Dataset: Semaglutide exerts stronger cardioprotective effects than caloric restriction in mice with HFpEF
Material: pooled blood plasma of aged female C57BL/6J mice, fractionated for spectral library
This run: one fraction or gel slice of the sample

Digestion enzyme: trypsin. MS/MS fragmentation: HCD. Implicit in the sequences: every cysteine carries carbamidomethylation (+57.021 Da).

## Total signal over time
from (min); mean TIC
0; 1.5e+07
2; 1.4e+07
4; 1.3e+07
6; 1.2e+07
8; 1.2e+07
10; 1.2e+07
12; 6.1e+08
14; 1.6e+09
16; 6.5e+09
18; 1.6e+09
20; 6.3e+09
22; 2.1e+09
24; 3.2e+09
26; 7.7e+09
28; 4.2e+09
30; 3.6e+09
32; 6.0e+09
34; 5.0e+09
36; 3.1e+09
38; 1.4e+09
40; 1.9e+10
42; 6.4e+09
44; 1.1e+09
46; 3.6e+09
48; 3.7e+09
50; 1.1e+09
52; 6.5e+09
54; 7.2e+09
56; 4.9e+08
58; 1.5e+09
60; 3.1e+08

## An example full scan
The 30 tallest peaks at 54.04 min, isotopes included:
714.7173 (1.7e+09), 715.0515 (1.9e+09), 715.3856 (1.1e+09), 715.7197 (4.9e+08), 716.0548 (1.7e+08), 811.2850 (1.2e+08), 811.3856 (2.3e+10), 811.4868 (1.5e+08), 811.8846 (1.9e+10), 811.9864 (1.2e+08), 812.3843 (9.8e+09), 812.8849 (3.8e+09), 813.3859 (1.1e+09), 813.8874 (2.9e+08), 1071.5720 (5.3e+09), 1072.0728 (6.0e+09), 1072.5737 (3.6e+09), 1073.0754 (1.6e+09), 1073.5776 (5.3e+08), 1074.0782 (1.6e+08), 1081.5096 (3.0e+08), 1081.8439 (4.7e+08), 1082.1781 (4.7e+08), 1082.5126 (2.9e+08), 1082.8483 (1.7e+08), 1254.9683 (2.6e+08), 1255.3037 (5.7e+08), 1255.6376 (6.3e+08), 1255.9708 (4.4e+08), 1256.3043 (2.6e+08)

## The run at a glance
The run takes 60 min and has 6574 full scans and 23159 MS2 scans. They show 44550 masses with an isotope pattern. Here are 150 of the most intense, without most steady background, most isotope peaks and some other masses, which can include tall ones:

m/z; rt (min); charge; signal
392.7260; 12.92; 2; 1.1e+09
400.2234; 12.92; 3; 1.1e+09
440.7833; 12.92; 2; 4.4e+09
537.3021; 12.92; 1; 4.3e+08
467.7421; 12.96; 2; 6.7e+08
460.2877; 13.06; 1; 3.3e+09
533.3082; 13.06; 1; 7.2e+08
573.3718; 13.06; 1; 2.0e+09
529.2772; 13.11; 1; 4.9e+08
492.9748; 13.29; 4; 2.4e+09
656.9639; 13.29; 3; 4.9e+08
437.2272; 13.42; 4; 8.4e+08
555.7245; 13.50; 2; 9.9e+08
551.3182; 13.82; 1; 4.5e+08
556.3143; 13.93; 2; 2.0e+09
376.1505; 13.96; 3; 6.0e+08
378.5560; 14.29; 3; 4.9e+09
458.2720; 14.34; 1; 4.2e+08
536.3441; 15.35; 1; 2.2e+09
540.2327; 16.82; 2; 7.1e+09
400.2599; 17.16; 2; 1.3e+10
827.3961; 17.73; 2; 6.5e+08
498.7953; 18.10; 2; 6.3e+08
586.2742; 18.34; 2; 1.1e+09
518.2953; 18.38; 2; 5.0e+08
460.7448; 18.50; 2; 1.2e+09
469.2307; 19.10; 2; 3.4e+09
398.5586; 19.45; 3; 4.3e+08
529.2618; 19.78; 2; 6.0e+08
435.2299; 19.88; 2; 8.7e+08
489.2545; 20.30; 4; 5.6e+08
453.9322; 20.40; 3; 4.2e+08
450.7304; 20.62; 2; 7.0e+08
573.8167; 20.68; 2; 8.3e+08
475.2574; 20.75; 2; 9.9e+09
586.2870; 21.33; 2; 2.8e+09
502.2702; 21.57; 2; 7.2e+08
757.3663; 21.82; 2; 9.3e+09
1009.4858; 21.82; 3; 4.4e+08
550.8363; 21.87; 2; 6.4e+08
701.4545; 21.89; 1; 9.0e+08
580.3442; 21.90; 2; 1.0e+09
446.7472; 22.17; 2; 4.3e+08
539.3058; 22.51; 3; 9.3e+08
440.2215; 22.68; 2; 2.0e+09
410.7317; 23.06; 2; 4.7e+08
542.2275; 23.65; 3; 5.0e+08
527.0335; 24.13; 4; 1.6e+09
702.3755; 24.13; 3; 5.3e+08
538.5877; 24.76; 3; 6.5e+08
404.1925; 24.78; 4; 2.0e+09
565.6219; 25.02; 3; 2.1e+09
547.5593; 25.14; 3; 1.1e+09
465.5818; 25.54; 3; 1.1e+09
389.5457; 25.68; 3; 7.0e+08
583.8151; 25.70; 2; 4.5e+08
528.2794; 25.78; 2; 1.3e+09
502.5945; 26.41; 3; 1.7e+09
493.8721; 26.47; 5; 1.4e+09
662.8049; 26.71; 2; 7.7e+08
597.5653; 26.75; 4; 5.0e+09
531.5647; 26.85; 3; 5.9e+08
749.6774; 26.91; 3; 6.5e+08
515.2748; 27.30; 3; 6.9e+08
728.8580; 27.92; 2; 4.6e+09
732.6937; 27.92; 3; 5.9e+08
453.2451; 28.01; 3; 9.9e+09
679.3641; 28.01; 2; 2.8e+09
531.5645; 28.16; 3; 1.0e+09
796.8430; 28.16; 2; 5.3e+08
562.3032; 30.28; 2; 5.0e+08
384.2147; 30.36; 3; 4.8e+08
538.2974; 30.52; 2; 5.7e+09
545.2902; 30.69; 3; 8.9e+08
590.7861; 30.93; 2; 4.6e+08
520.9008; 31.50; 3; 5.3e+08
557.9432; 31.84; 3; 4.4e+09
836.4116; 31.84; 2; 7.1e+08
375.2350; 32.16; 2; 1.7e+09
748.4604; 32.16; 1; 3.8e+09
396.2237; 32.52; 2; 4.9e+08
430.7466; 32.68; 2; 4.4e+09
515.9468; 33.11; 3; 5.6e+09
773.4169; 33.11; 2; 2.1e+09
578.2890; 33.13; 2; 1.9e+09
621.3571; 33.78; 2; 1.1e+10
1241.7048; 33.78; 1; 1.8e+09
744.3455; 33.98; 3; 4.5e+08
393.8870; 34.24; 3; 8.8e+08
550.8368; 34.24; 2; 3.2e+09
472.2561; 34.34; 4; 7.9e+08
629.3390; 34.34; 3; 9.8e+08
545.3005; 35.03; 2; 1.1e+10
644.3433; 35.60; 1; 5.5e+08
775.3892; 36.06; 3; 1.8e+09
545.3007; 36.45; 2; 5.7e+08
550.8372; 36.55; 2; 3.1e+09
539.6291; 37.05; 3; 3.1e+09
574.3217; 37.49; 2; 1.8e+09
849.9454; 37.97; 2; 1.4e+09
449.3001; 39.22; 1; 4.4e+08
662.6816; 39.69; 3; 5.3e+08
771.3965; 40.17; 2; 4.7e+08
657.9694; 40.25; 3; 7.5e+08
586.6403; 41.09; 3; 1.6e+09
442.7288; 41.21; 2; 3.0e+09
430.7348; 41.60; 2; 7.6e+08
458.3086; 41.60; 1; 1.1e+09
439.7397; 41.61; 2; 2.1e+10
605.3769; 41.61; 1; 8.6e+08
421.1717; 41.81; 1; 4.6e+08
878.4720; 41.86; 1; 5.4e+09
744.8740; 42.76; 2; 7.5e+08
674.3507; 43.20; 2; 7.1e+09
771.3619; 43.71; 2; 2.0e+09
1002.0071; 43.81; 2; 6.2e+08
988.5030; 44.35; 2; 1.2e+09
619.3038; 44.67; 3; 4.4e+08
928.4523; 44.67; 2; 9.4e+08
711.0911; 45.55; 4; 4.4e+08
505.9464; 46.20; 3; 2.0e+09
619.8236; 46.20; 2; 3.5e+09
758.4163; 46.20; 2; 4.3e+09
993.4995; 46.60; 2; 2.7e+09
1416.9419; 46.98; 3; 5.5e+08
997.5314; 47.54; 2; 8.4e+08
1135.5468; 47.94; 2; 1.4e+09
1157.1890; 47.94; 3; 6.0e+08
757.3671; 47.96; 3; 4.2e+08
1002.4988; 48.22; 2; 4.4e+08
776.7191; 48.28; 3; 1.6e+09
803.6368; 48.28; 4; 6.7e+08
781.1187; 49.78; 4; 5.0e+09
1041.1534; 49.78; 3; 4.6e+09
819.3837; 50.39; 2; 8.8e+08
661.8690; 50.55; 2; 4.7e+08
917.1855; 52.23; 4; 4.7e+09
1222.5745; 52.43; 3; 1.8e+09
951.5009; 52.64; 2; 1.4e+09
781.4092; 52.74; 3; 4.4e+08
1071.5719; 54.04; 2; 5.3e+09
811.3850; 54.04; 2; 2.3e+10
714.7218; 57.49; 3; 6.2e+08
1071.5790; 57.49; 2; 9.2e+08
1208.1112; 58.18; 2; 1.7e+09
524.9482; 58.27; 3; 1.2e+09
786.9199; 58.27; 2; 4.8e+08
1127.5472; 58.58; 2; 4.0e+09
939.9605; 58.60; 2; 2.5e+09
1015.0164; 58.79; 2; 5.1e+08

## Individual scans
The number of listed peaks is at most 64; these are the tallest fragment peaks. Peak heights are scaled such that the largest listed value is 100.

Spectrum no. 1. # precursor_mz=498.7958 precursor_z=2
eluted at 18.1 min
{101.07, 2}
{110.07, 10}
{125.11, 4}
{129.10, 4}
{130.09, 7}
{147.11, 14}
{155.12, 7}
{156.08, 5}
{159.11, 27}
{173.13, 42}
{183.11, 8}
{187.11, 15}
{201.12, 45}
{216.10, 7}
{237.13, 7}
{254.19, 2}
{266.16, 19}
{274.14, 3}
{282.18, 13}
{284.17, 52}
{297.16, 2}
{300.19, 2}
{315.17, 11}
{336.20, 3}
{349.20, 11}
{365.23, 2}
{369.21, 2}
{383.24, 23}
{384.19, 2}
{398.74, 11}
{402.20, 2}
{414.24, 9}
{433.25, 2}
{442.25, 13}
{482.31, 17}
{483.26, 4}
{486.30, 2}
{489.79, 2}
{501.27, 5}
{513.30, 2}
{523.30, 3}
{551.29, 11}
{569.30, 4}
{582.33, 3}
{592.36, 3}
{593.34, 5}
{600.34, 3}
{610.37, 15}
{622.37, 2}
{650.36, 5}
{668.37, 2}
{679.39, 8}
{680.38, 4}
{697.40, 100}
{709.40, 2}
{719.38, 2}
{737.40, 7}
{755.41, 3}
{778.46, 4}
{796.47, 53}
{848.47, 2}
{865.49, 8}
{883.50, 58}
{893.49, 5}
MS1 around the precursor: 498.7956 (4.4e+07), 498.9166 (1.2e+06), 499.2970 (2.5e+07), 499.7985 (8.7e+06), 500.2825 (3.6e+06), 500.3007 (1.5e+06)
Marked peaks: y1 +K 147.11 | y2 +H 284.17 | y3 +V 383.24 | y4 +V 482.31 | y5 +Q 610.37 | y6 +S 697.40 | y6²⁺ 349.20 | y7 +V 796.47 | y7²⁺ 398.74 | y8 +S 883.50 | y8²⁺ 442.25 | b2 +LS 201.12 | b3 +V 300.19 | y1-H2O 129.10 | y1-NH3 130.09 | y2-H2O 266.16 | y3-H2O 365.23 | y5-NH3 593.34 | y6-H2O 679.39 | y6-NH3 680.38 | y7-H2O 778.46 | y8-H2O 865.49 | y8-H2O²⁺ 433.25 | b2-H2O 183.11 | b3-H2O 282.18 | b4-H2O 369.21 | a2 173.13 | prec-H2O²⁺ 489.79 | internal SV-CO 159.11 | internal SV 187.11 | internal SQ 216.10 | internal VH 237.13 | internal SVS 274.14 | internal VSQ-H2O 297.16 | internal VSQ 315.17 | internal VVH 336.20 | internal SVSQ 402.20 | internal VSQV 414.24 | imm. Q 101.07 | imm. H 110.07
Peptide call: LSVSQVVHK (confidence 99%)
Source protein: Serine (or cysteine) peptidase inhibitor, clade A, member 3K (Serpina3k, A0A0R4J0I1) (or a close relative)

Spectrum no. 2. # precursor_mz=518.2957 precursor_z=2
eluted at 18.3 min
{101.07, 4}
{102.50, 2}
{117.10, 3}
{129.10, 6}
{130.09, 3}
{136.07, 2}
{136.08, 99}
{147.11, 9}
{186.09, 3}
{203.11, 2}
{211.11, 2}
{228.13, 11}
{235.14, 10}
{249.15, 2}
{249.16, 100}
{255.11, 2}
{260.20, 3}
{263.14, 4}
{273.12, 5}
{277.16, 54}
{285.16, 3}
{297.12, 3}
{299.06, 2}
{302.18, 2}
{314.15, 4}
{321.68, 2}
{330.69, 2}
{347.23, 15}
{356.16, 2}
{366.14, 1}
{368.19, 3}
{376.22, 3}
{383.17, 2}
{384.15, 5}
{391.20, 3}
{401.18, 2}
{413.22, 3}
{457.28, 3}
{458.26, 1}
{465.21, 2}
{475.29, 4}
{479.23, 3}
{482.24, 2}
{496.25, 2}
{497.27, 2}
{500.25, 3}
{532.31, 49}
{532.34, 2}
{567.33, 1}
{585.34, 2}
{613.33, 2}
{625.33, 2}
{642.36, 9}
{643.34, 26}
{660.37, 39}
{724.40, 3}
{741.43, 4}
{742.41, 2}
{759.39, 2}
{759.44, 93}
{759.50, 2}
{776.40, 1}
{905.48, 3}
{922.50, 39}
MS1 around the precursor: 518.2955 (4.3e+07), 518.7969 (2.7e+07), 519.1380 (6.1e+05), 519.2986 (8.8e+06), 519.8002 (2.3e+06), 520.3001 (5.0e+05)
Marked peaks: y1 +K 147.11 | y2 +L 260.20 | y3 +S 347.23 | y4 +Q 475.29 | y5 +G 532.31 | y6 +Q 660.37 | y6²⁺ 330.69 | y7 +V 759.44 | y8 +Y 922.50 | b2 +IY 277.16 | b3 +V 376.22 | b7 776.40 | y1-H2O 129.10 | y1-NH3 130.09 | y4-H2O 457.28 | y4-NH3 458.26 | y6-H2O 642.36 | y6-NH3 643.34 | y6-H2O²⁺ 321.68 | y7-H2O 741.43 | y7-NH3 742.41 | y8-NH3 905.48 | a2 249.16 | internal QG 186.09 | internal VQ 228.13 | internal YV-CO 235.14 | internal GQS-H2O 255.11 | internal YV 263.14 | internal GQS 273.12 | internal VQG 285.16 | internal QGQ 314.15 | internal YVQ 391.20 | internal QGQS 401.18 | internal VQGQ 413.22 | imm. Q 101.07 | imm. Y 136.08
Peptide call: IYVQGQSLK (confidence 99%)
Source protein: Complement factor H-related protein C (Cfhr4, Q0KHD3)

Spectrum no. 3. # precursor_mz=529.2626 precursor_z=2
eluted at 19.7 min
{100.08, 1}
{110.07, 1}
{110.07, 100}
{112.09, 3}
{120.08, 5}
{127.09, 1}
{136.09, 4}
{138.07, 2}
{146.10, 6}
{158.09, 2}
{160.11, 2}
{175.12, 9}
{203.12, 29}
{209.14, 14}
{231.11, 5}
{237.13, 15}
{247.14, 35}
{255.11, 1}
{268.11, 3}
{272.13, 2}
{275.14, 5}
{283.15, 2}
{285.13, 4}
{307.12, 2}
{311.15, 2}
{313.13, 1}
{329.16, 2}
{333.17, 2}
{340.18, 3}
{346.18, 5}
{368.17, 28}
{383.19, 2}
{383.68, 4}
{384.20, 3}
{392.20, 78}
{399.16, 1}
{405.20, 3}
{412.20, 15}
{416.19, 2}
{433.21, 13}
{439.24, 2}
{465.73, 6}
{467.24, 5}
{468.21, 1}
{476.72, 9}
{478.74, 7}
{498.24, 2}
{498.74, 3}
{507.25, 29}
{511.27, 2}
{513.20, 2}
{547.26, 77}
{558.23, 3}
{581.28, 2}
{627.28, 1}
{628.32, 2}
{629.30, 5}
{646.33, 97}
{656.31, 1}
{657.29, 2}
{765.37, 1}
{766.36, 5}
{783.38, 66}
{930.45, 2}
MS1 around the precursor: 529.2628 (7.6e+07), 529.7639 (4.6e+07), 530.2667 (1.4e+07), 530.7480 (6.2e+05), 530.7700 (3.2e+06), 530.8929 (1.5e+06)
Marked peaks: y1 +R 175.12 | y3 +GN 346.18 | y4 +S 433.21 | y5 +N 547.26 | y6 +V 646.33 | y7 +H 783.38 | y7²⁺ 392.20 | y8 +F 930.45 | y8²⁺ 465.73 | b2 +[Delta:H(2)C(2)]-TF 275.14 | b3 +H 412.20 | b4 +V 511.27 | y1-NH3 158.09 | y2-NH3 272.13 | y3-NH3 329.16 | y4-NH3 416.19 | y6-H2O 628.32 | y6-NH3 629.30 | y7-H2O 765.37 | y7-NH3 766.36 | y7-H2O²⁺ 383.19 | y7-NH3²⁺ 383.68 | a1 100.08 | a2 247.14 | a3 384.20 | internal HV-CO 209.14 | internal HV 237.13 | internal FH 285.13 | internal FHVN 498.24 | imm. H 110.07 | imm. R-NH3 112.09 | imm. F 120.08
Peptide call: [Delta:H(2)C(2)]-TFHVNSGNR (confidence 85%)
Source protein: Pregnancy zone protein (Pzp, Q61838)

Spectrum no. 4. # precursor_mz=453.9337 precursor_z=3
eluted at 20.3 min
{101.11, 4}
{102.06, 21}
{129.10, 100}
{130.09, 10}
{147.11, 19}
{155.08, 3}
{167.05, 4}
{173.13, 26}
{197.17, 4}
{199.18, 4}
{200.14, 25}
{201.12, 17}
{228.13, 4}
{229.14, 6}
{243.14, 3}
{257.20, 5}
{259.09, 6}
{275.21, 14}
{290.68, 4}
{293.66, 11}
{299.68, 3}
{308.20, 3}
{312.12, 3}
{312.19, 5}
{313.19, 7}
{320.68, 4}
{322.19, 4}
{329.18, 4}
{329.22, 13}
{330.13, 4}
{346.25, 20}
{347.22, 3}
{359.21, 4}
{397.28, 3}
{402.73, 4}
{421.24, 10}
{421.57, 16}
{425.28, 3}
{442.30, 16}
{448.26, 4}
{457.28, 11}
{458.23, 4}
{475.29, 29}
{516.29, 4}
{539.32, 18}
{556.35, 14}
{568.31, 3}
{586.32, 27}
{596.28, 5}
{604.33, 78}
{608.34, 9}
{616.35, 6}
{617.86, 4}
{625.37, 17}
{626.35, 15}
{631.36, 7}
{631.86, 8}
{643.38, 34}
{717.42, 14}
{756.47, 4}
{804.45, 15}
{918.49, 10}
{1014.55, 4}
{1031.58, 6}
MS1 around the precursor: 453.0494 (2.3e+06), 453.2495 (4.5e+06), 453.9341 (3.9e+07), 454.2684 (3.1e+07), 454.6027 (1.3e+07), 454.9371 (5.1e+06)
Marked peaks: y1 +K 147.11 | y2 +K 275.21 | y3 +A 346.25 | y4 +E 475.29 | y5 +E 604.33 | y6 +L 717.42 | y6²⁺ 359.21 | y7 +S 804.45 | y7²⁺ 402.73 | y8 +N 918.49 | y9 +L 1031.58 | y9²⁺ 516.29 | y11²⁺ +SL 616.35 | b3 +KSL 329.22 | b4 +L 442.30 | b5 +N 556.35 | b6 +S 643.38 | b6²⁺ 322.19 | b7 +L 756.47 | b9 +EE 1014.55 | y1-H2O 129.10 | y1-NH3 130.09 | y2-H2O 257.20 | y4-H2O 457.28 | y4-H2O²⁺ 229.14 | y5-H2O 586.32 | y5-H2O²⁺ 293.66 | b3-NH3 312.19 | b4-NH3 425.28 | b5-NH3 539.32 | b6-H2O 625.37 | b6-NH3 626.35 | b6-H2O²⁺ 313.19 | a1 101.11 | prec-NH3³⁺ 448.26 | internal SL-CO 173.13 | internal AK 200.14 | internal SL 201.12 | internal LN 228.13 | internal LE 243.14 | internal EE 259.09 | internal EEA-H2O 312.12 | internal EAK 329.18 | internal EEA 330.13 | internal EEAK 458.23 | imm. E 102.06
Peptide call: KSLLNSLEEAKK (confidence 99%)
Source protein: Clusterin (Clu, Q06890)

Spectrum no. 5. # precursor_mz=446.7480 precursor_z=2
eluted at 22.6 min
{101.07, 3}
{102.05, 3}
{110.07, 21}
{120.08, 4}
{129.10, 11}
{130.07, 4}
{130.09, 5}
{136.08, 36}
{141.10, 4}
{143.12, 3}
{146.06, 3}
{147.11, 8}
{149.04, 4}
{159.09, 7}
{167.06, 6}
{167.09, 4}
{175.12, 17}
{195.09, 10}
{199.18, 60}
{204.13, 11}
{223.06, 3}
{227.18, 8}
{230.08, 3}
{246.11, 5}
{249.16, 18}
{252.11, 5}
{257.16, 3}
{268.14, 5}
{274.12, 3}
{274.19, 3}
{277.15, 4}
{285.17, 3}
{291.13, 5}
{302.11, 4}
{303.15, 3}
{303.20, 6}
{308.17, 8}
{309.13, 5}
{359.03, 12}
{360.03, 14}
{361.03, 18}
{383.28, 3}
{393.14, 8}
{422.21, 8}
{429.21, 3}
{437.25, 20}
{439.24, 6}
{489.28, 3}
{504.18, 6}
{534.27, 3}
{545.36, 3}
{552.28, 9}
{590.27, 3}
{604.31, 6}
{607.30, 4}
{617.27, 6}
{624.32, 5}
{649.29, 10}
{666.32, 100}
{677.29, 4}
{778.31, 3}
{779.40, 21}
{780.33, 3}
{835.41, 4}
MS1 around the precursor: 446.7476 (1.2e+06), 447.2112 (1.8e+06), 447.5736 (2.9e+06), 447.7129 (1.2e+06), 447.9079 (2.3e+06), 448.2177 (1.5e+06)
Marked peaks: y1 +R 175.12 | y2 +V 274.19 | y3 +Y 437.25 | y4 +D 552.28 | y5 +N 666.32 | y6 +I 779.40 | b2 +LI 227.18 | y2-NH3 257.16 | y4-H2O 534.27 | y5-NH3 649.29 | a2 199.18 | internal ND 230.08 | internal NDY 393.14 | imm. Y 136.08
Peptide call: LINDYVR (confidence 99%)
Source protein: Serine protease inhibitor A3N (Serpina3n, Q91WP6) (or a close relative)

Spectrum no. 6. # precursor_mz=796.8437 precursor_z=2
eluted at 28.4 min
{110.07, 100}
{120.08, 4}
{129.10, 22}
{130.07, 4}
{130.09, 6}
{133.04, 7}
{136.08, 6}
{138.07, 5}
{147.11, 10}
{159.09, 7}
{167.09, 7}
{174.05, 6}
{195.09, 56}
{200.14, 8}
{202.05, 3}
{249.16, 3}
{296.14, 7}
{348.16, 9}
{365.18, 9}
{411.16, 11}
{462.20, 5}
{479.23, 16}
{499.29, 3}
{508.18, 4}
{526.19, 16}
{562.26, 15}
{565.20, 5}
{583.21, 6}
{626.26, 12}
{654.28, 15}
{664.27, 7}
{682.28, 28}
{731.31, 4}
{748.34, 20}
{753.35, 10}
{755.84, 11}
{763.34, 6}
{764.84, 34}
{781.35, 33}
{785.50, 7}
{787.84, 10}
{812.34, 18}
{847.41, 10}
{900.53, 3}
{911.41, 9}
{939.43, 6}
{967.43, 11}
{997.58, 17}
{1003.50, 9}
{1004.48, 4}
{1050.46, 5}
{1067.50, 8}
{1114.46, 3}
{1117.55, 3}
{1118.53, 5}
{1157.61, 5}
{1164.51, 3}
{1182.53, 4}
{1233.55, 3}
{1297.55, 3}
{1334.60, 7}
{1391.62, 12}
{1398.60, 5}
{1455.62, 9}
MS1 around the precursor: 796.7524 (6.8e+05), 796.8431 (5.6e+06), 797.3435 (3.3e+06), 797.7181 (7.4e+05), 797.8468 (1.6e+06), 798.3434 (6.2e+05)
Marked peaks: y1 +K 147.11 | y2 +W[Dioxidation] 365.18 | y3 +N 479.23 | y4 +M[Oxidation] 626.26 | y5 +W 812.34 | y6 +V 911.41 | y8 +GV 1067.50 | y9 +D 1182.53 | y10 +D 1297.55 | y11 +T 1398.60 | y12 +G 1455.62 | b2 +HG 195.09 | b3 +T 296.14 | b4 +D 411.16 | b5 +D 526.19 | b6 +G 583.21 | b7 +V 682.28 | b8 +V 781.35 | b9 +W 967.43 | b10 +M[Oxidation] 1114.46 | y1-H2O 129.10 | y1-NH3 130.09 | y2-NH3 348.16 | y3-NH3 462.20 | y4-CH4SO 562.26 | y5-CH4SO 748.34 | y6-CH4SO 847.41 | y8-CH4SO 1003.50 | y8-NH3 1050.46 | y9-CH4SO 1118.53 | y9-H2O 1164.51 | y10-CH4SO 1233.55 | y11-CH4SO 1334.60 | y12-CH4SO 1391.62 | b5-H2O 508.18 | b6-H2O 565.20 | b7-H2O 664.27 | b8-H2O 763.34 | a2 167.09 | a7 654.28 | a8 753.35 | a9 939.43 | prec-CH4SO²⁺ 764.84 | prec-H2O²⁺ 787.84 | imm. H 110.07 | imm. W 159.09
Peptide call: HGTDDGVVWM[Oxidation]NW[Dioxidation]K (confidence 90%)
Source protein: Fibrinogen beta chain (Fgb, Q8K0E8)

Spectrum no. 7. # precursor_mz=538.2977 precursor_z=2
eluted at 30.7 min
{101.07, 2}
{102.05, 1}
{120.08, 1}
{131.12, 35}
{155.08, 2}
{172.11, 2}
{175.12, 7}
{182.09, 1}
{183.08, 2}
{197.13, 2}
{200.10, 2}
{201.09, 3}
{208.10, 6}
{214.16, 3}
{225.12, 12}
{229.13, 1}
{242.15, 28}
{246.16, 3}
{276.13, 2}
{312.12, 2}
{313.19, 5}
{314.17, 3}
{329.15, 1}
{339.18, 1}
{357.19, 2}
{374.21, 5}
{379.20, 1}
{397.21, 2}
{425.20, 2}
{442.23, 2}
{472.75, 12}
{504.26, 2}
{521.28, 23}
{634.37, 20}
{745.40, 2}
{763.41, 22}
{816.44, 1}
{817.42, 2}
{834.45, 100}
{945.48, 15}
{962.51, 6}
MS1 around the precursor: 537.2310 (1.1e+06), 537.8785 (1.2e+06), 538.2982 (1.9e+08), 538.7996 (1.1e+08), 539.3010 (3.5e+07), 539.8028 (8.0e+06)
Marked peaks: y1 +R 175.12 | y2 +A 246.16 | y3 +Q 374.21 | y4 +F 521.28 | y5 +I 634.37 | y6 +E 763.41 | y7 +A 834.45 | y8 +Q 962.51 | b2 +LQ 242.15 | b3 +A 313.19 | b4 +E 442.23 | y2-NH3 229.13 | y3-NH3 357.19 | y4-NH3 504.26 | y6-H2O 745.40 | y7-H2O 816.44 | y7-NH3 817.42 | y8-NH3 945.48 | y8-H2O²⁺ 472.75 | b2-NH3 225.12 | b4-NH3 425.20 | a2 214.16 | internal QA-CO 172.11 | internal AE-H2O 183.08 | internal QA 200.10 | internal AE 201.09 | internal FQ 276.13 | internal AEI 314.17 | internal QAE 329.15 | imm. Q 101.07 | imm. E 102.05 | imm. F 120.08
Peptide call: LQAEIFQAR (confidence 99%)
Source protein: Apolipoprotein E (Apoe, P08226)

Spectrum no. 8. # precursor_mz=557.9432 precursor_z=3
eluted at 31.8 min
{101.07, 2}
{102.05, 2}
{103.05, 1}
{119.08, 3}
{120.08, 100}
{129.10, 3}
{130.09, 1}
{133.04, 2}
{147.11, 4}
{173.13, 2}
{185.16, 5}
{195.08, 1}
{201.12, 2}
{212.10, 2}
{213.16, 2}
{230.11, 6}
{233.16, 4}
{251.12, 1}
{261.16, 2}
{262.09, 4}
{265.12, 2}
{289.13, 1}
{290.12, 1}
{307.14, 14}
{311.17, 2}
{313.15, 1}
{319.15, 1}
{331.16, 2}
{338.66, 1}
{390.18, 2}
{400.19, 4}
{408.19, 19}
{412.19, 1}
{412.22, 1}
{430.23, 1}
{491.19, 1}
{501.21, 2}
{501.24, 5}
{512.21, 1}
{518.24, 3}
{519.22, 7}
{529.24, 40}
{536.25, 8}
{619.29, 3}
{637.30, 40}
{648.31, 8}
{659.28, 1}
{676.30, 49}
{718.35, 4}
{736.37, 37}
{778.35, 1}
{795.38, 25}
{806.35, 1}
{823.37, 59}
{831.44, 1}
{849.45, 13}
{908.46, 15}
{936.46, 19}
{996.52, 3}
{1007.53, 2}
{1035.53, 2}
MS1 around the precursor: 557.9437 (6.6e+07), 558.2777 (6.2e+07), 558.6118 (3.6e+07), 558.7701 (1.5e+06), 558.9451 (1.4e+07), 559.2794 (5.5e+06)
Marked peaks: y1 +K 147.11 | y2 +C 307.14 | y3 +T 408.19 | y4 +Q 536.25 | y5 +T 637.30 | y5²⁺ 319.15 | y6 +V 736.37 | y7 +I 849.45 | y8 +F 996.52 | b3 +REN 400.19 | b4 +E 529.24 | b4²⁺ 265.12 | b5 +F 676.30 | b5²⁺ 338.66 | b6 +F 823.37 | b6²⁺ 412.19 | b7 +I 936.46 | b8 +V 1035.53 | y1-H2O 129.10 | y1-NH3 130.09 | y2-H2O 289.13 | y2-NH3 290.12 | y3-H2O 390.18 | y4-H2O 518.24 | y4-NH3 519.22 | y5-H2O 619.29 | y6-H2O 718.35 | y7-H2O 831.44 | b4-NH3 512.21 | b5-NH3 659.28 | b6-NH3 806.35 | a4 501.24 | a5 648.31 | a6 795.38 | a7 908.46 | a8 1007.53 | internal VT-CO 173.13 | internal IV-CO 185.16 | internal VT 201.12 | internal TQ-H2O 212.10 | internal IV 213.16 | internal TQ 230.11 | internal FI-CO 233.16 | internal FI 261.16 | internal TC 262.09 | internal TQT-H2O 313.15 | internal TQT 331.16 | internal VTQT 430.23 | internal TQTC 491.19 | imm. Q 101.07 | imm. E 102.05 | imm. F 120.08 | imm. C(cam) 133.04
Peptide call: RENEFFIVTQTCK (confidence 99%)
Source protein: Kininogen-1 (Kng1, O08677)

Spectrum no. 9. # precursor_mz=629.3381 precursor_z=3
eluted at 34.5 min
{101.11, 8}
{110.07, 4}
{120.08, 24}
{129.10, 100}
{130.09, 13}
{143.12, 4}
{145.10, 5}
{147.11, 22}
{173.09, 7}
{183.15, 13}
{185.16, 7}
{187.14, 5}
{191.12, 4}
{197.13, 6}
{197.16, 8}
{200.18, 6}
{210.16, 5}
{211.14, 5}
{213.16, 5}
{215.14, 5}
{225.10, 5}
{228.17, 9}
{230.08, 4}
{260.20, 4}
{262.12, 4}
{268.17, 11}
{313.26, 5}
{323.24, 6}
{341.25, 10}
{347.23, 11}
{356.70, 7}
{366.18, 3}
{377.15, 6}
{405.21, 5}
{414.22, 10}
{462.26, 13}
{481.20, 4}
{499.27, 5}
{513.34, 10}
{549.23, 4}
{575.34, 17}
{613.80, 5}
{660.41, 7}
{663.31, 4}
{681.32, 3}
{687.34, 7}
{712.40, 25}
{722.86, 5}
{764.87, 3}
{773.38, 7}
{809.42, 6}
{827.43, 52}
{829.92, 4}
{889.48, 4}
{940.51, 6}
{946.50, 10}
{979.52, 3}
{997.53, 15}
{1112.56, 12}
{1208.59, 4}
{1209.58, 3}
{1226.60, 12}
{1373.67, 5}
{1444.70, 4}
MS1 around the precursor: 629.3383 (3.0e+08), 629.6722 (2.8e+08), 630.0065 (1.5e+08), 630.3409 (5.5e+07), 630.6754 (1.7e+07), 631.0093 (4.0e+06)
Marked peaks: y1 +K 147.11 | y2 +L 260.20 | y3 +S 347.23 | y4 +D 462.26 | y5 +L 575.34 | y6 +H 712.40 | y6²⁺ 356.70 | y7 +N[Deamidated] 827.43 | y7²⁺ 414.22 | y8 +L 940.51 | y9 +G 997.53 | y9²⁺ 499.27 | y10 +D 1112.56 | y11 +N 1226.60 | y11²⁺ 613.80 | y12 +F 1373.67 | y12²⁺ 687.34 | y13 +A 1444.70 | y13²⁺ 722.86 | y14²⁺ +T 773.38 | y15²⁺ +I 829.92 | b2 +KV 228.17 | b3 +I 341.25 | b5 +TA 513.34 | b6 +F 660.41 | b8 +ND 889.48 | b9 +G 946.50 | y1-H2O 129.10 | y1-NH3 130.09 | y7-H2O 809.42 | y7-H2O²⁺ 405.21 | y9-H2O 979.52 | y11-H2O 1208.59 | y11-NH3 1209.58 | y14-NH3²⁺ 764.87 | b2-H2O 210.16 | b2-NH3 211.14 | b3-H2O 323.24 | a1 101.11 | a2 200.18 | a3 313.26 | internal TA-CO 145.10 | internal TA 173.09 | internal VI-CO 185.16 | internal IT-CO 187.14 | internal IT-H2O 197.13 | internal VI 213.16 | internal IT 215.14 | internal ND 230.08 | internal FN 262.12 | internal LN[Deamidated]H 366.18 | internal FND 377.15 | internal N[Deamidated]HLD 481.20 | imm. H 110.07 | imm. F 120.08
Peptide call: KVITAFNDGLN[Deamidated]HLDSLK (confidence 99%)
Source protein: Hemoglobin subunit beta-1 (Hbb-b1, P02088) (or a close relative)

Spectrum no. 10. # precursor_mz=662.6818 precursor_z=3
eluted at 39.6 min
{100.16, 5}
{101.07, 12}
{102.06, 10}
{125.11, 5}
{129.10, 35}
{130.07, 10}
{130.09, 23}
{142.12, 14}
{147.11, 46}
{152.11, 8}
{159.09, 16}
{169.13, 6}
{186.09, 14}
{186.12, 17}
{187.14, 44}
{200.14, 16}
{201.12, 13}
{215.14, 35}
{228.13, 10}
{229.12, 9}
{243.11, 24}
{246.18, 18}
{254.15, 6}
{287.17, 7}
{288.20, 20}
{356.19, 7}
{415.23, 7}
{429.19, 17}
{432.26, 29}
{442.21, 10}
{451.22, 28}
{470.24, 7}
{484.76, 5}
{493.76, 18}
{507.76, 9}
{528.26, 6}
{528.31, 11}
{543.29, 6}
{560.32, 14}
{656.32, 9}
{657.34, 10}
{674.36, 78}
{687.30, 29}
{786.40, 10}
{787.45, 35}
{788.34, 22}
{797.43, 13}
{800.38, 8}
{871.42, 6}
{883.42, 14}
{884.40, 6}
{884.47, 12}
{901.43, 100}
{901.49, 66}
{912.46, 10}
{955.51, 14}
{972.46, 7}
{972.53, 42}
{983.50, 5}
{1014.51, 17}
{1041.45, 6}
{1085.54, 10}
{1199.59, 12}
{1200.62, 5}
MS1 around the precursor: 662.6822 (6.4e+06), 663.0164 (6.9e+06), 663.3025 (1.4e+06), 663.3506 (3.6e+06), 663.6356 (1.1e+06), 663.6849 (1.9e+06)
Marked peaks: y1 +K 147.11 | y2 +V 246.18 | y3 +W 432.26 | y4 +Q 560.32 | y5 +N 674.36 | y6 +I 787.45 | y7 +N 901.49 | y8 +A 972.53 | b2 +LT 215.14 | b5 +GKQ 528.31 | b7 +EE 786.40 | b8 +D 901.43 | b8²⁺ 451.22 | b9 +L 1014.51 | b9²⁺ 507.76 | b11 +AN 1199.59 | y1-H2O 129.10 | y1-NH3 130.09 | y3-NH3 415.23 | y4-NH3 543.29 | y5-NH3 657.34 | y7-NH3 884.47 | y8-NH3 955.51 | b3-H2O 254.15 | b8-H2O 883.42 | b8-NH3 884.40 | b8-H2O²⁺ 442.21 | a2 187.14 | internal AN 186.09 | internal GK 186.12 | internal NI-CO 200.14 | internal DL-CO 201.12 | internal NI 228.13 | internal DL 229.12 | internal NQ 243.11 | internal TGK 287.17 | internal INQ 356.19 | internal NQW 429.19 | internal NINQ 470.24 | internal NQWV 528.26 | imm. Q 101.07 | imm. E 102.06 | imm. W 159.09
Peptide call: LTGKQEEDLANINQWVK (confidence 99%)
Source protein: Alpha-2-antiplasmin (Serpinf2, Q61247)

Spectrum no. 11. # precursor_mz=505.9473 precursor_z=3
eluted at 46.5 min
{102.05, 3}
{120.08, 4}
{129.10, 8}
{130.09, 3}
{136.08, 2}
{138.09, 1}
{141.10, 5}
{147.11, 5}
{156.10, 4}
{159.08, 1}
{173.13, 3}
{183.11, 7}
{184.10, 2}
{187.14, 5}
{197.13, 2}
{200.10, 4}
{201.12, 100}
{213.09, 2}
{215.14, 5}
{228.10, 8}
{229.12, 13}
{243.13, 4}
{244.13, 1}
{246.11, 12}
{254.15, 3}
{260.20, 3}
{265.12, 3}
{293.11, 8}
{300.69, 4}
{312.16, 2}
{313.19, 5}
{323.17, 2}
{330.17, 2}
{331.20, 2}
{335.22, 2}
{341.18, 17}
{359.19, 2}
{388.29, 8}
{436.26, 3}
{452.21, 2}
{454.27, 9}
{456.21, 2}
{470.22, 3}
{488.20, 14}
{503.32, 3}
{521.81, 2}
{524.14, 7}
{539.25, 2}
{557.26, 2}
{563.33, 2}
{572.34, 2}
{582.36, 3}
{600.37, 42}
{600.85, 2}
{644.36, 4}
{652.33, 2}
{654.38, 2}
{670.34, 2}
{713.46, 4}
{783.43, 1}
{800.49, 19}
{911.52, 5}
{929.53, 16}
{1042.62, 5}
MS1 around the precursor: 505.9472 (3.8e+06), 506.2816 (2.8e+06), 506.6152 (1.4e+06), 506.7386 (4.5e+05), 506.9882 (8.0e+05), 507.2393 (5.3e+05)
Marked peaks: y1 +K 147.11 | y2 +L 260.20 | y3 +K 388.29 | y4 +D 503.32 | y5 +P 600.37 | y5²⁺ 300.69 | y6 +I 713.46 | y7 +S 800.49 | y8 +E 929.53 | y9 +L 1042.62 | y9²⁺ 521.81 | y10²⁺ +T 572.34 | y11²⁺ +G 600.85 | y12²⁺ +S 644.36 | b2 +DL 229.12 | y1-H2O 129.10 | y1-NH3 130.09 | y5-H2O 582.36 | y8-H2O 911.52 | y10-H2O²⁺ 563.33 | b5-H2O 456.21 | a2 201.12 | internal GT 159.08 | internal TL-CO 187.14 | internal TL-H2O 197.13 | internal PD 213.09 | internal TL 215.14 | internal SGT-H2O 228.10 | internal LE 243.13 | internal DK 244.13 | internal SGT 246.11 | internal LES-H2O 312.16 | internal LES 330.17 | internal PDK 341.18 | internal LSGT 359.19 | internal IPDK 454.27 | imm. E 102.05
Peptide call: DLSGTLESIPDKLK (confidence 99%)
Source protein: Apolipoprotein C-I (Apoc1, P34928)

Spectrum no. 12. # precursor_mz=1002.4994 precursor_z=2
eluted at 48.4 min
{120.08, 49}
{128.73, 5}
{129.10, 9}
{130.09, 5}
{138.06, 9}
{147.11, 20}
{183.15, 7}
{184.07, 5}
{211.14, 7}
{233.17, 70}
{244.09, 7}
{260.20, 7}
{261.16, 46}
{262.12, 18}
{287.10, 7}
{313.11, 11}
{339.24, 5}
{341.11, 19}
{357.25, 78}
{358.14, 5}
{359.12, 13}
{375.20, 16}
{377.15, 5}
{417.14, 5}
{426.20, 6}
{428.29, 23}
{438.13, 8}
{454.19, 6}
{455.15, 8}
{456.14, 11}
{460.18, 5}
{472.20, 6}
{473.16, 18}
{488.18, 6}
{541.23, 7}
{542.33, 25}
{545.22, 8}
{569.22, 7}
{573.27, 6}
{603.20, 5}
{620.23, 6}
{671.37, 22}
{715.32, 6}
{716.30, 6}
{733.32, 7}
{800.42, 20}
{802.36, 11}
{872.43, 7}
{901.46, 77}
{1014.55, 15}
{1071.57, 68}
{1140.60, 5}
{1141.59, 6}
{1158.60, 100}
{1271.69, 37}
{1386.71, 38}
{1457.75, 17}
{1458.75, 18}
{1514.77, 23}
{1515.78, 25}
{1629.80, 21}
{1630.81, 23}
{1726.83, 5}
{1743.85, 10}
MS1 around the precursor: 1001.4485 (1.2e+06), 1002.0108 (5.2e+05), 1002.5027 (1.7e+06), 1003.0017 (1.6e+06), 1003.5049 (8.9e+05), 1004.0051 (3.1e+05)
Marked peaks: y1 +K 147.11 | y2 +L 260.20 | y3 +P 357.25 | y4 +A 428.29 | y5 +N 542.33 | y6 +E 671.37 | y7 +E 800.42 | y8 +T 901.46 | y9 +I 1014.55 | y10 +G 1071.57 | y11 +S 1158.60 | y12 +L 1271.69 | y13 +D 1386.71 | y14 +A 1457.75 | y15 +G 1514.77 | y16 +N[Deamidated] 1629.80 | y17 +N 1743.85 | y17²⁺ 872.43 | b2 +IF 261.16 | b3 +N 375.20 | b7 733.32 | y1-H2O 129.10 | y1-NH3 130.09 | y3-H2O 339.24 | y11-H2O 1140.60 | y17-NH3 1726.83 | b7-NH3 716.30 | a2 233.17 | internal PL-CO 183.15 | internal PL 211.14 | internal EN 244.09 | internal FN 262.12 | internal NN[Deamidated]G 287.10 | internal NN[Deamidated]GA 358.14 | internal N[Deamidated]GAD 359.12 | internal FNN[Deamidated] 377.15 | imm. F 120.08 | y14 M+1 1458.75 | y15 M+1 1515.78 | y16 M+1 1630.81
Peptide call: IFNN[Deamidated]GADLSGITEENAPLK (confidence 98%)
Source protein: Alpha-1-antitrypsin 1-3 (Serpina1c, Q00896) (or a close relative)

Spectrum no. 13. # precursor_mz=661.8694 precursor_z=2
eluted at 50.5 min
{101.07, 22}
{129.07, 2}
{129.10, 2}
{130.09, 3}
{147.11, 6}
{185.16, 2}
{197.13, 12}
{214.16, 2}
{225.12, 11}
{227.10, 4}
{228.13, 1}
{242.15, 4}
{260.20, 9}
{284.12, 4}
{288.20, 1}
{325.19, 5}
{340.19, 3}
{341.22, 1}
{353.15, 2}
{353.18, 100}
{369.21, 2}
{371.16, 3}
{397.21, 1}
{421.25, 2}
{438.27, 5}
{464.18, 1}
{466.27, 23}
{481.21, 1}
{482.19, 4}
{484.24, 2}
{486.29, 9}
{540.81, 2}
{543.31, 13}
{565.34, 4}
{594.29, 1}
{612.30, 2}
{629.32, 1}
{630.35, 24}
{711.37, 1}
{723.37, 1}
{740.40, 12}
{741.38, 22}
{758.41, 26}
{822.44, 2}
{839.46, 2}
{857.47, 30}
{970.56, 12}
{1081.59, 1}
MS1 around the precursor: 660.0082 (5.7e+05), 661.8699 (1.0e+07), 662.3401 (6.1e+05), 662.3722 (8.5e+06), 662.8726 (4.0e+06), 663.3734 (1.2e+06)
Marked peaks: y1 +K 147.11 | y2 +L 260.20 | y4 +PE 486.29 | y5 +G 543.31 | y6 +S 630.35 | y7 +Q 758.41 | y8 +V 857.47 | y9 +L 970.56 | b2 +[Gln->pyro-Glu]-QI 225.12 | b3 +Q 353.18 | b4 +L 466.27 | b5 +V 565.34 | y1-H2O 129.10 | y1-NH3 130.09 | y7-H2O 740.40 | y7-NH3 741.38 | y8-H2O 839.46 | y10-NH3 1081.59 | y10-H2O²⁺ 540.81 | a2 197.13 | a3 325.19 | a4 438.27 | internal IQ-CO 214.16 | internal PE 227.10 | internal VQ 228.13 | internal IQ 242.15 | internal GPE 284.12 | internal PEL 340.19 | internal QLV 341.22 | internal SGPE 371.16 | internal GPEL 397.21 | imm. Q 101.07
Peptide call: [Gln->pyro-Glu]-QIQLVQSGPELK (confidence 99%)
Source protein: Igh protein (Igh, Q99LA6)

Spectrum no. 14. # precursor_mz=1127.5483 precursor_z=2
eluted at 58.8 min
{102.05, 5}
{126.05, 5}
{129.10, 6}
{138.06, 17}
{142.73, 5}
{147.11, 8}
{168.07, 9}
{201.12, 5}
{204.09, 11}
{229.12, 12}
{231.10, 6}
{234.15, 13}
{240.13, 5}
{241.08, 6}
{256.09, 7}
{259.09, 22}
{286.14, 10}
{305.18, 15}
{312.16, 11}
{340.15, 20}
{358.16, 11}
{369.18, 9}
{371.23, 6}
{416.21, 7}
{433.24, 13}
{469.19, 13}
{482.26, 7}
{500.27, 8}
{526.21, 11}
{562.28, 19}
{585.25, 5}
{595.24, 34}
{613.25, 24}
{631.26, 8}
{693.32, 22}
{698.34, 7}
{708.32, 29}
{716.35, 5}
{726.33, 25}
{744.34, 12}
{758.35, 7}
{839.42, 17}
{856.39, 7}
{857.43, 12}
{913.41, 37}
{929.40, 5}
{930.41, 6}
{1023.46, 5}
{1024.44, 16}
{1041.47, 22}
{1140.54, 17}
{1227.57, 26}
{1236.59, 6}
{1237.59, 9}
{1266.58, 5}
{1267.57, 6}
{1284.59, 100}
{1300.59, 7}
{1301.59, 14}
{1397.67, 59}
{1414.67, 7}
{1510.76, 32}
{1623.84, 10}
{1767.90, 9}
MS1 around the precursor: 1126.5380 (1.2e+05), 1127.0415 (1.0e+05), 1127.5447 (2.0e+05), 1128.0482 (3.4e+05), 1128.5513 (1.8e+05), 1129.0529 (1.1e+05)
Marked peaks: y1 +K 147.11 | y2 +S 234.15 | y3 +A 305.18 | y4 +Q 433.24 | y5 +E 562.28 | y6 +M 693.32 | y7 +Y 856.39 | y8 +G 913.41 | y9 +Q 1041.47 | y10 +V 1140.54 | y11 +S 1227.57 | y12 +G 1284.59 | y13 +L 1397.67 | y14 +L 1510.76 | y15 +L 1623.84 | y17 +GS 1767.90 | b2 +EE 259.09 | b3 +V 358.16 | b6 +EGS 631.26 | b7 +L 744.34 | b8 +L 857.43 | y1-H2O 129.10 | y4-NH3 416.21 | y9-H2O 1023.46 | y9-NH3 1024.44 | y12-H2O 1266.58 | y12-NH3 1267.57 | b2-H2O 241.08 | b3-H2O 340.15 | b4-H2O 469.19 | b5-H2O 526.21 | b6-H2O 613.25 | b7-H2O 726.33 | b8-H2O 839.42 | a1 102.05 | a2 231.10 | a7 716.35 | internal SL 201.12 | internal EV 229.12 | internal VEG 286.14 | internal GSLL 371.23
Peptide call: EEVEGSLLLGSVQGYMEQASK (confidence 99%)
Source protein: Apolipoprotein C-III (Apoc3, P33622)

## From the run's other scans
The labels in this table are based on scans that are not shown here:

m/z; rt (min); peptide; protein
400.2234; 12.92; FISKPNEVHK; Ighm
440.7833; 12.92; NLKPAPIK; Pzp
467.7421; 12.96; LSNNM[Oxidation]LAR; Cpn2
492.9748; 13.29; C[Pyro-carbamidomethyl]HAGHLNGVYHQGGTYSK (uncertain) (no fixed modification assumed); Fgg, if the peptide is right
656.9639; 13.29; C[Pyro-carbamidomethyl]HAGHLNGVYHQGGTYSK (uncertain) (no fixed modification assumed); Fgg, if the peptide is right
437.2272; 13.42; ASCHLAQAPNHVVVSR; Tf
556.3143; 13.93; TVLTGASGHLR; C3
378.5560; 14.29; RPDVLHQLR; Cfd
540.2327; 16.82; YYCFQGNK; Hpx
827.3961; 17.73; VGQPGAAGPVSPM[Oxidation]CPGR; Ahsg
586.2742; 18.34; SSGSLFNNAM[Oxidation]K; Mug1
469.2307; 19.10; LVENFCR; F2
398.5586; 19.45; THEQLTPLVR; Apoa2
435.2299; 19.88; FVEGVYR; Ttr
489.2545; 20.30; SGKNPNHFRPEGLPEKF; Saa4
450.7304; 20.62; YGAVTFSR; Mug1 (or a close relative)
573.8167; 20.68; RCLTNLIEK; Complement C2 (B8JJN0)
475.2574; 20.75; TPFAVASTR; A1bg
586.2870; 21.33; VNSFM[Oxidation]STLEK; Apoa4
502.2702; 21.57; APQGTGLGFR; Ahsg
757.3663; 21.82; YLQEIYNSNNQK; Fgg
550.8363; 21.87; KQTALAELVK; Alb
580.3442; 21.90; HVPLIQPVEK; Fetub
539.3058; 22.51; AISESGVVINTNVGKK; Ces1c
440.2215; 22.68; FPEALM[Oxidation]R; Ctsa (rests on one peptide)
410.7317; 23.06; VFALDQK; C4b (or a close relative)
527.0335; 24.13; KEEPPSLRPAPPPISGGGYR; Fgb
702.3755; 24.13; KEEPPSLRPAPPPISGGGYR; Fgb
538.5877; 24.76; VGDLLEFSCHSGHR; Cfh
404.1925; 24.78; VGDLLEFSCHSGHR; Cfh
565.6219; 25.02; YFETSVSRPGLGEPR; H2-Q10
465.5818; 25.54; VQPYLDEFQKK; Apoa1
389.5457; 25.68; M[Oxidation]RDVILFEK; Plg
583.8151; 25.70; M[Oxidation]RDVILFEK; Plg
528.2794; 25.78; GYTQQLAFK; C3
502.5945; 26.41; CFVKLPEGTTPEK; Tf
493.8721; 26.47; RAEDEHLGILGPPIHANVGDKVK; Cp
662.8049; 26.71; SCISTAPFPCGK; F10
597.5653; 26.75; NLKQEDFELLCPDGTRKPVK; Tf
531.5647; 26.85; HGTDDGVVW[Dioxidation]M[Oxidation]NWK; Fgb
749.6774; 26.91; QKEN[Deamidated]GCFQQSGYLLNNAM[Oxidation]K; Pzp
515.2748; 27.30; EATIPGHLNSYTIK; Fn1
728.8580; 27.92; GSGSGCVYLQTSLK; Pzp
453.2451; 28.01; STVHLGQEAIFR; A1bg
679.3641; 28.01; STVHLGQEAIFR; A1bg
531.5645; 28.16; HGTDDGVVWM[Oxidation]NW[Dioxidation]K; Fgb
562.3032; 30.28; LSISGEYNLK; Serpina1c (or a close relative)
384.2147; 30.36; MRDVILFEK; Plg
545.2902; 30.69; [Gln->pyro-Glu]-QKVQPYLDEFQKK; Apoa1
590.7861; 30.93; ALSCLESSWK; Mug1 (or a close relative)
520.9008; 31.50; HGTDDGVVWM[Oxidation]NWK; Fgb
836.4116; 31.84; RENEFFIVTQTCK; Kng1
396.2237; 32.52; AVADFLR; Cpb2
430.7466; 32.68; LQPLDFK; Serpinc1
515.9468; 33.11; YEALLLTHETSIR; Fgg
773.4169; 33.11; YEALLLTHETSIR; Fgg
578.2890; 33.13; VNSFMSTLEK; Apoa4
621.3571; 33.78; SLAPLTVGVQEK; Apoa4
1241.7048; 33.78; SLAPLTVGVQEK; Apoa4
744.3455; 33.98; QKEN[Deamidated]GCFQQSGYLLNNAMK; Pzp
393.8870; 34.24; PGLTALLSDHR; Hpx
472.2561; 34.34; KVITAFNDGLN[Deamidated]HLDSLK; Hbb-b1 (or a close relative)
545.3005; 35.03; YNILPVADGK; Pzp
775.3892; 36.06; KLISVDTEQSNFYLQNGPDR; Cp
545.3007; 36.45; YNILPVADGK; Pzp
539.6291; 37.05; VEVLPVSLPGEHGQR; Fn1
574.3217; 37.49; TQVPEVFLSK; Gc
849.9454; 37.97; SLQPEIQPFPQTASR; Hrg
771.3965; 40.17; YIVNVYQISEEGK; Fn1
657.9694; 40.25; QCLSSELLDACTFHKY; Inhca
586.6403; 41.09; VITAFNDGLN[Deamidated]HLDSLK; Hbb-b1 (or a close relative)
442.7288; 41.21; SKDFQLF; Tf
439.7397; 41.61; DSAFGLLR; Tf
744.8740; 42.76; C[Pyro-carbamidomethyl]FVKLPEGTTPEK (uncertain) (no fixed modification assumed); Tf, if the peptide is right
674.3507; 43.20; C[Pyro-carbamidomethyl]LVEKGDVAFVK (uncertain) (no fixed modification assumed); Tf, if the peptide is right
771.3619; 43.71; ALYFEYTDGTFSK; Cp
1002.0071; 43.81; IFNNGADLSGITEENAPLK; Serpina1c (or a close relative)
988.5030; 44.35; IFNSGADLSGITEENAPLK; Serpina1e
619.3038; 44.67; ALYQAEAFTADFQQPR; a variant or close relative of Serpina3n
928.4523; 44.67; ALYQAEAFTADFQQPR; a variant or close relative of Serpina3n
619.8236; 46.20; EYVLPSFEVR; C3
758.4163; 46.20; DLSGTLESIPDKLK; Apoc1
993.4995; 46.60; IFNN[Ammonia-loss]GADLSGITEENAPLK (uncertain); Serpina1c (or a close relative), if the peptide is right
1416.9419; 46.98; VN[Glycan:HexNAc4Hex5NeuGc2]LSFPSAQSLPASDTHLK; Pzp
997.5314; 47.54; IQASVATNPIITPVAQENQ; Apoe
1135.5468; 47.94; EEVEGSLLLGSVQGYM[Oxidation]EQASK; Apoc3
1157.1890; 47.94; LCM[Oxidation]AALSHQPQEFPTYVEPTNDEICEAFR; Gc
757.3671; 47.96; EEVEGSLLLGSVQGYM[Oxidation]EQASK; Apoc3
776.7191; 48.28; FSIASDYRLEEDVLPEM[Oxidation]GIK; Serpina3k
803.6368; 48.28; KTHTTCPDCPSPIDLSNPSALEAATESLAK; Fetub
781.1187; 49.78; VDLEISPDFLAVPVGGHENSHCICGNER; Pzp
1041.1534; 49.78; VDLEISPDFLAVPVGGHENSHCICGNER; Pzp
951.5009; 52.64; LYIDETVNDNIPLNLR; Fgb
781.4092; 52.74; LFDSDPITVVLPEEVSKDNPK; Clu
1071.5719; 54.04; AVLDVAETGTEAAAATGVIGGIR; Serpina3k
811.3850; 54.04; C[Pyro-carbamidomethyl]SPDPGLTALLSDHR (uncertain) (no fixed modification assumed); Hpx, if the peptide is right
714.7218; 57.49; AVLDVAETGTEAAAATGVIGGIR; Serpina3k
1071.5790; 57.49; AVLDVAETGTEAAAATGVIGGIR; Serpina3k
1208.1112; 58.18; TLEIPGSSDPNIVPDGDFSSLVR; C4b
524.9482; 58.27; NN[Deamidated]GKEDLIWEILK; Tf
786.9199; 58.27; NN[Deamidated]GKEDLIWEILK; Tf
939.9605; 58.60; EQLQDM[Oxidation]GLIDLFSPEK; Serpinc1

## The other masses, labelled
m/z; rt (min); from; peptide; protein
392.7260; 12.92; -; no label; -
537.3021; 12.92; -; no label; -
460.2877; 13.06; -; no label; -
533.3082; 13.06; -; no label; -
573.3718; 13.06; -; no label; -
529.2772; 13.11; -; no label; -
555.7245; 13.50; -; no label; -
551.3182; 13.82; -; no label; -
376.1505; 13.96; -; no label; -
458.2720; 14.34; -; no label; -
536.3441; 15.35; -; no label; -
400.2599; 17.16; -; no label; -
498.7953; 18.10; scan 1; LSVSQVVHK; Serpina3k (or a close relative)
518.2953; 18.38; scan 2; IYVQGQSLK; Cfhr4
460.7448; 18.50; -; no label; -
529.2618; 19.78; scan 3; [Delta:H(2)C(2)]-TFHVNSGNR; Pzp
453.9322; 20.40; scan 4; KSLLNSLEEAKK; Clu
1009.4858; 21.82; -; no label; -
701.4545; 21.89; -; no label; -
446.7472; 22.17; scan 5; LINDYVR; Serpina3n (or a close relative)
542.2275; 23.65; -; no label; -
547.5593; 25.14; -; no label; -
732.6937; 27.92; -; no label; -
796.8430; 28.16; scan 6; HGTDDGVVWM[Oxidation]NW[Dioxidation]K; Fgb
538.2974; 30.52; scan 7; LQAEIFQAR; Apoe
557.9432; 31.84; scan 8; RENEFFIVTQTCK; Kng1
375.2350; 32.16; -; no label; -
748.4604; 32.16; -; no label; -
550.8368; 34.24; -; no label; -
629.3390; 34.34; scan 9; KVITAFNDGLN[Deamidated]HLDSLK; Hbb-b1 (or a close relative)
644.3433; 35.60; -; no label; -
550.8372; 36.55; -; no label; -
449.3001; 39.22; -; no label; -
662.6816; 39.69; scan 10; LTGKQEEDLANINQWVK; Serpinf2
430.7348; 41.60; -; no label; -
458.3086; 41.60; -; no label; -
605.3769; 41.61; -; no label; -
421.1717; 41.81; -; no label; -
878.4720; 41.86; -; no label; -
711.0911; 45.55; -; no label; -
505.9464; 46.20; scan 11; DLSGTLESIPDKLK; Apoc1
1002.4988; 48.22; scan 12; IFNN[Deamidated]GADLSGITEENAPLK; Serpina1c (or a close relative)
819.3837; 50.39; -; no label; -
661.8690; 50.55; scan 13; [Gln->pyro-Glu]-QIQLVQSGPELK; Igh
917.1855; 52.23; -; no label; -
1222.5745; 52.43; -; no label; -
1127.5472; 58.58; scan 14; EEVEGSLLLGSVQGYMEQASK; Apoc3
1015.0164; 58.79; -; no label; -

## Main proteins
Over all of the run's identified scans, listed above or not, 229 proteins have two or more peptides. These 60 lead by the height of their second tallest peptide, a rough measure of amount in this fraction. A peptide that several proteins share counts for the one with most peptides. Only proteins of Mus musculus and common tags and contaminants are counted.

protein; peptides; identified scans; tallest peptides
Alpha-1B-glycoprotein (A1bg, Q19LI2); 29; 219; 9.9e+09 9.9e+09 4.1e+08
Serotransferrin (Tf, Q921I1); 116; 764; 2.1e+10 7.1e+09 5.0e+09
Hemopexin (Hpx, Q91X72); 36; 208; 2.3e+10 7.1e+09 8.8e+08
Fibrinogen gamma chain (Fgg, Q8VCM7); 30; 307; 9.3e+09 5.6e+09 2.4e+09
Pregnancy zone protein (Pzp, Q61838); 93; 534; 1.1e+10 5.0e+09 4.6e+09
Apolipoprotein A-IV (Apoa4, P06728); 28; 215; 1.1e+10 2.8e+09 3.2e+08
Antithrombin-III (Serpinc1, P32261); 11; 43; 4.4e+09 2.5e+09 2.1e+07
Complement C3 (C3, P01027); 57; 156; 3.5e+09 2.0e+09 1.3e+09
Ceruloplasmin (Cp, Q61147); 45; 203; 2.0e+09 1.8e+09 1.4e+09
Serine (or cysteine) peptidase inhibitor, clade A, member 3K (Serpina3k, A0A0R4J0I1); 32; 272; 5.3e+09 1.6e+09 6.3e+08
Fibrinogen beta chain (Fgb, Q8K0E8); 46; 355; 1.6e+09 1.4e+09 1.0e+09
Hemoglobin subunit beta-1 (Hbb-b1, P02088); 23; 107; 1.6e+09 9.8e+08 8.9e+07
Apolipoprotein A-I (Apoa1, Q00623); 28; 145; 1.1e+09 8.9e+08 3.8e+08
Apolipoprotein E (Apoe, P08226); 13; 60; 5.7e+09 8.4e+08 6.1e+07
Plasminogen (Plg, P20918); 24; 92; 1.4e+09 7.0e+08 2.3e+07
Murinoglobulin-1 (Mug1, P28665); 13; 48; 1.1e+09 7.0e+08 4.6e+08
Fibronectin (Fn1, P11276); 46; 199; 3.1e+09 6.9e+08 4.7e+08
Fetuin-B (Fetub, Q9QXC1); 8; 43; 1.0e+09 6.7e+08 1.3e+07
Alpha-2-HS-glycoprotein (Ahsg, P29699); 13; 116; 7.2e+08 6.5e+08 4.9e+07
Vitamin D-binding protein (Gc, P21614); 24; 141; 1.8e+09 6.0e+08 2.9e+08
Alpha-1-antitrypsin 1-3 (Serpina1c, Q00896) (or a close relative); 34; 293; 2.7e+09 5.0e+08 3.1e+08
Complement C4-B (C4b, P01029); 19; 36; 1.7e+09 4.7e+08 3.8e+08
Serine protease inhibitor A3N (Serpina3n, Q91WP6); 8; 34; 9.4e+08 4.3e+08 1.9e+07
Clusterin (Clu, Q06890); 11; 53; 4.4e+08 4.2e+08 3.8e+08
Complement factor H (Cfh, P06909); 29; 92; 2.0e+09 3.9e+08 1.3e+08
Kininogen-1 (Kng1, O08677); 25; 130; 4.4e+09 3.2e+08 1.0e+08
Complement C2 (Gm20547, B8JJN0); 23; 82; 8.3e+08 3.1e+08 1.0e+08
Histidine-rich glycoprotein (Hrg, Q9ESB3); 7; 54; 1.4e+09 2.9e+08 1.7e+08
Peroxiredoxin-2 (Prdx2, Q61171); 5; 12; 3.7e+08 2.6e+08 2.8e+07
Apolipoprotein C-III (Apoc3, P33622); 7; 108; 4.0e+09 2.4e+08 4.0e+06
Mannose-binding protein A (Mbl1, P39039); 7; 18; 2.7e+08 2.4e+08 1.7e+08
Fibrinogen alpha chain (Fga, E9PV24); 24; 51; 2.4e+08 2.2e+08 2.0e+08
Pigment epithelium-derived factor (Serpinf1, P97298); 2; 4; 3.7e+08 1.9e+08
Inter-alpha-trypsin inhibitor heavy chain H2 (Itih2, Q61703); 6; 18; 6.0e+08 1.6e+08 1.2e+07
Inter-alpha-trypsin inhibitor heavy chain H1 (Itih1, Q61702); 12; 25; 1.6e+08 1.5e+08 9.9e+07
Hemoglobin subunit alpha (Hba, P01942); 19; 41; 1.8e+08 1.3e+08 1.3e+08
Apolipoprotein B-100 (Apob, E9Q414); 15; 27; 1.2e+08 8.8e+07 8.1e+07
Apolipoprotein C-I (Apoc1, P34928); 4; 19; 4.3e+09 8.7e+07 9.2e+06
Alpha-1-antitrypsin 1-5 (Serpina1e, Q00898); 3; 34; 1.2e+09 8.1e+07 6.5e+06
Albumin (Alb, P07724); 9; 20; 6.4e+08 8.0e+07 3.1e+07
Gelsolin (Gsn, P13020); 17; 73; 1.4e+08 7.9e+07 5.5e+07
Carboxylesterase 1C (Ces1c, P23953); 20; 46; 9.3e+08 7.9e+07 2.6e+07
Igk protein (Igk, Q58EU8); 5; 22; 8.9e+07 7.4e+07 4.0e+07
Inhibitor of carbonic anhydrase (Inhca, Q9DBD0); 13; 37; 7.5e+08 6.3e+07 4.2e+06
Catalase (Cat, P24270); 7; 18; 6.6e+07 6.3e+07 3.1e+07
H-2 class I histocompatibility antigen, Q10 alpha chain (H2-Q10, P01898); 11; 25; 2.1e+09 6.2e+07 5.1e+07
Prothrombin (F2, P19221); 9; 22; 3.4e+09 6.0e+07 2.3e+07
Epidermal growth factor receptor (Egfr, Q01279); 6; 17; 2.3e+08 5.8e+07 6.9e+06
Keratin, type II cytoskeletal 1 (KRT1, P04264, Homo sapiens), a common contaminant; 5; 15; 1.5e+08 5.7e+07 7.5e+06
Inter alpha-trypsin inhibitor, heavy chain 4 (Itih4, A6X935); 10; 24; 6.4e+07 5.5e+07 3.9e+06
Serum amyloid A-4 protein (Saa4, P31532); 5; 21; 5.6e+08 5.4e+07 1.1e+07
Bisphosphoglycerate mutase (Bpgm, P15327); 3; 6; 1.0e+08 5.4e+07 2.2e+07
Zinc-alpha-2-glycoprotein (Azgp1, Q64726); 3; 12; 2.4e+08 5.1e+07 1.3e+06
Complement component C6 (C6, E9Q6D8); 3; 3; 6.9e+07 5.1e+07 1.9e+07
Vitronectin (Vtn, P29788); 4; 13; 9.3e+07 4.8e+07 6.9e+05
Alpha-1-antitrypsin 1-4 (Serpina1d, Q00897); 11; 43; 3.3e+08 3.9e+07 3.3e+07
Sucrase-isomaltase, intestinal (Mgam, A0A571BF69); 6; 11; 1.2e+08 3.9e+07 3.2e+07
Complement factor D (Cfd, P03953); 9; 43; 4.9e+09 3.7e+07 2.0e+07
Carbonic anhydrase 1 (Ca1, P13634); 2; 8; 8.6e+07 3.6e+07
Alpha-2-antiplasmin (Serpinf2, Q61247); 12; 49; 5.3e+08 3.3e+07 1.9e+07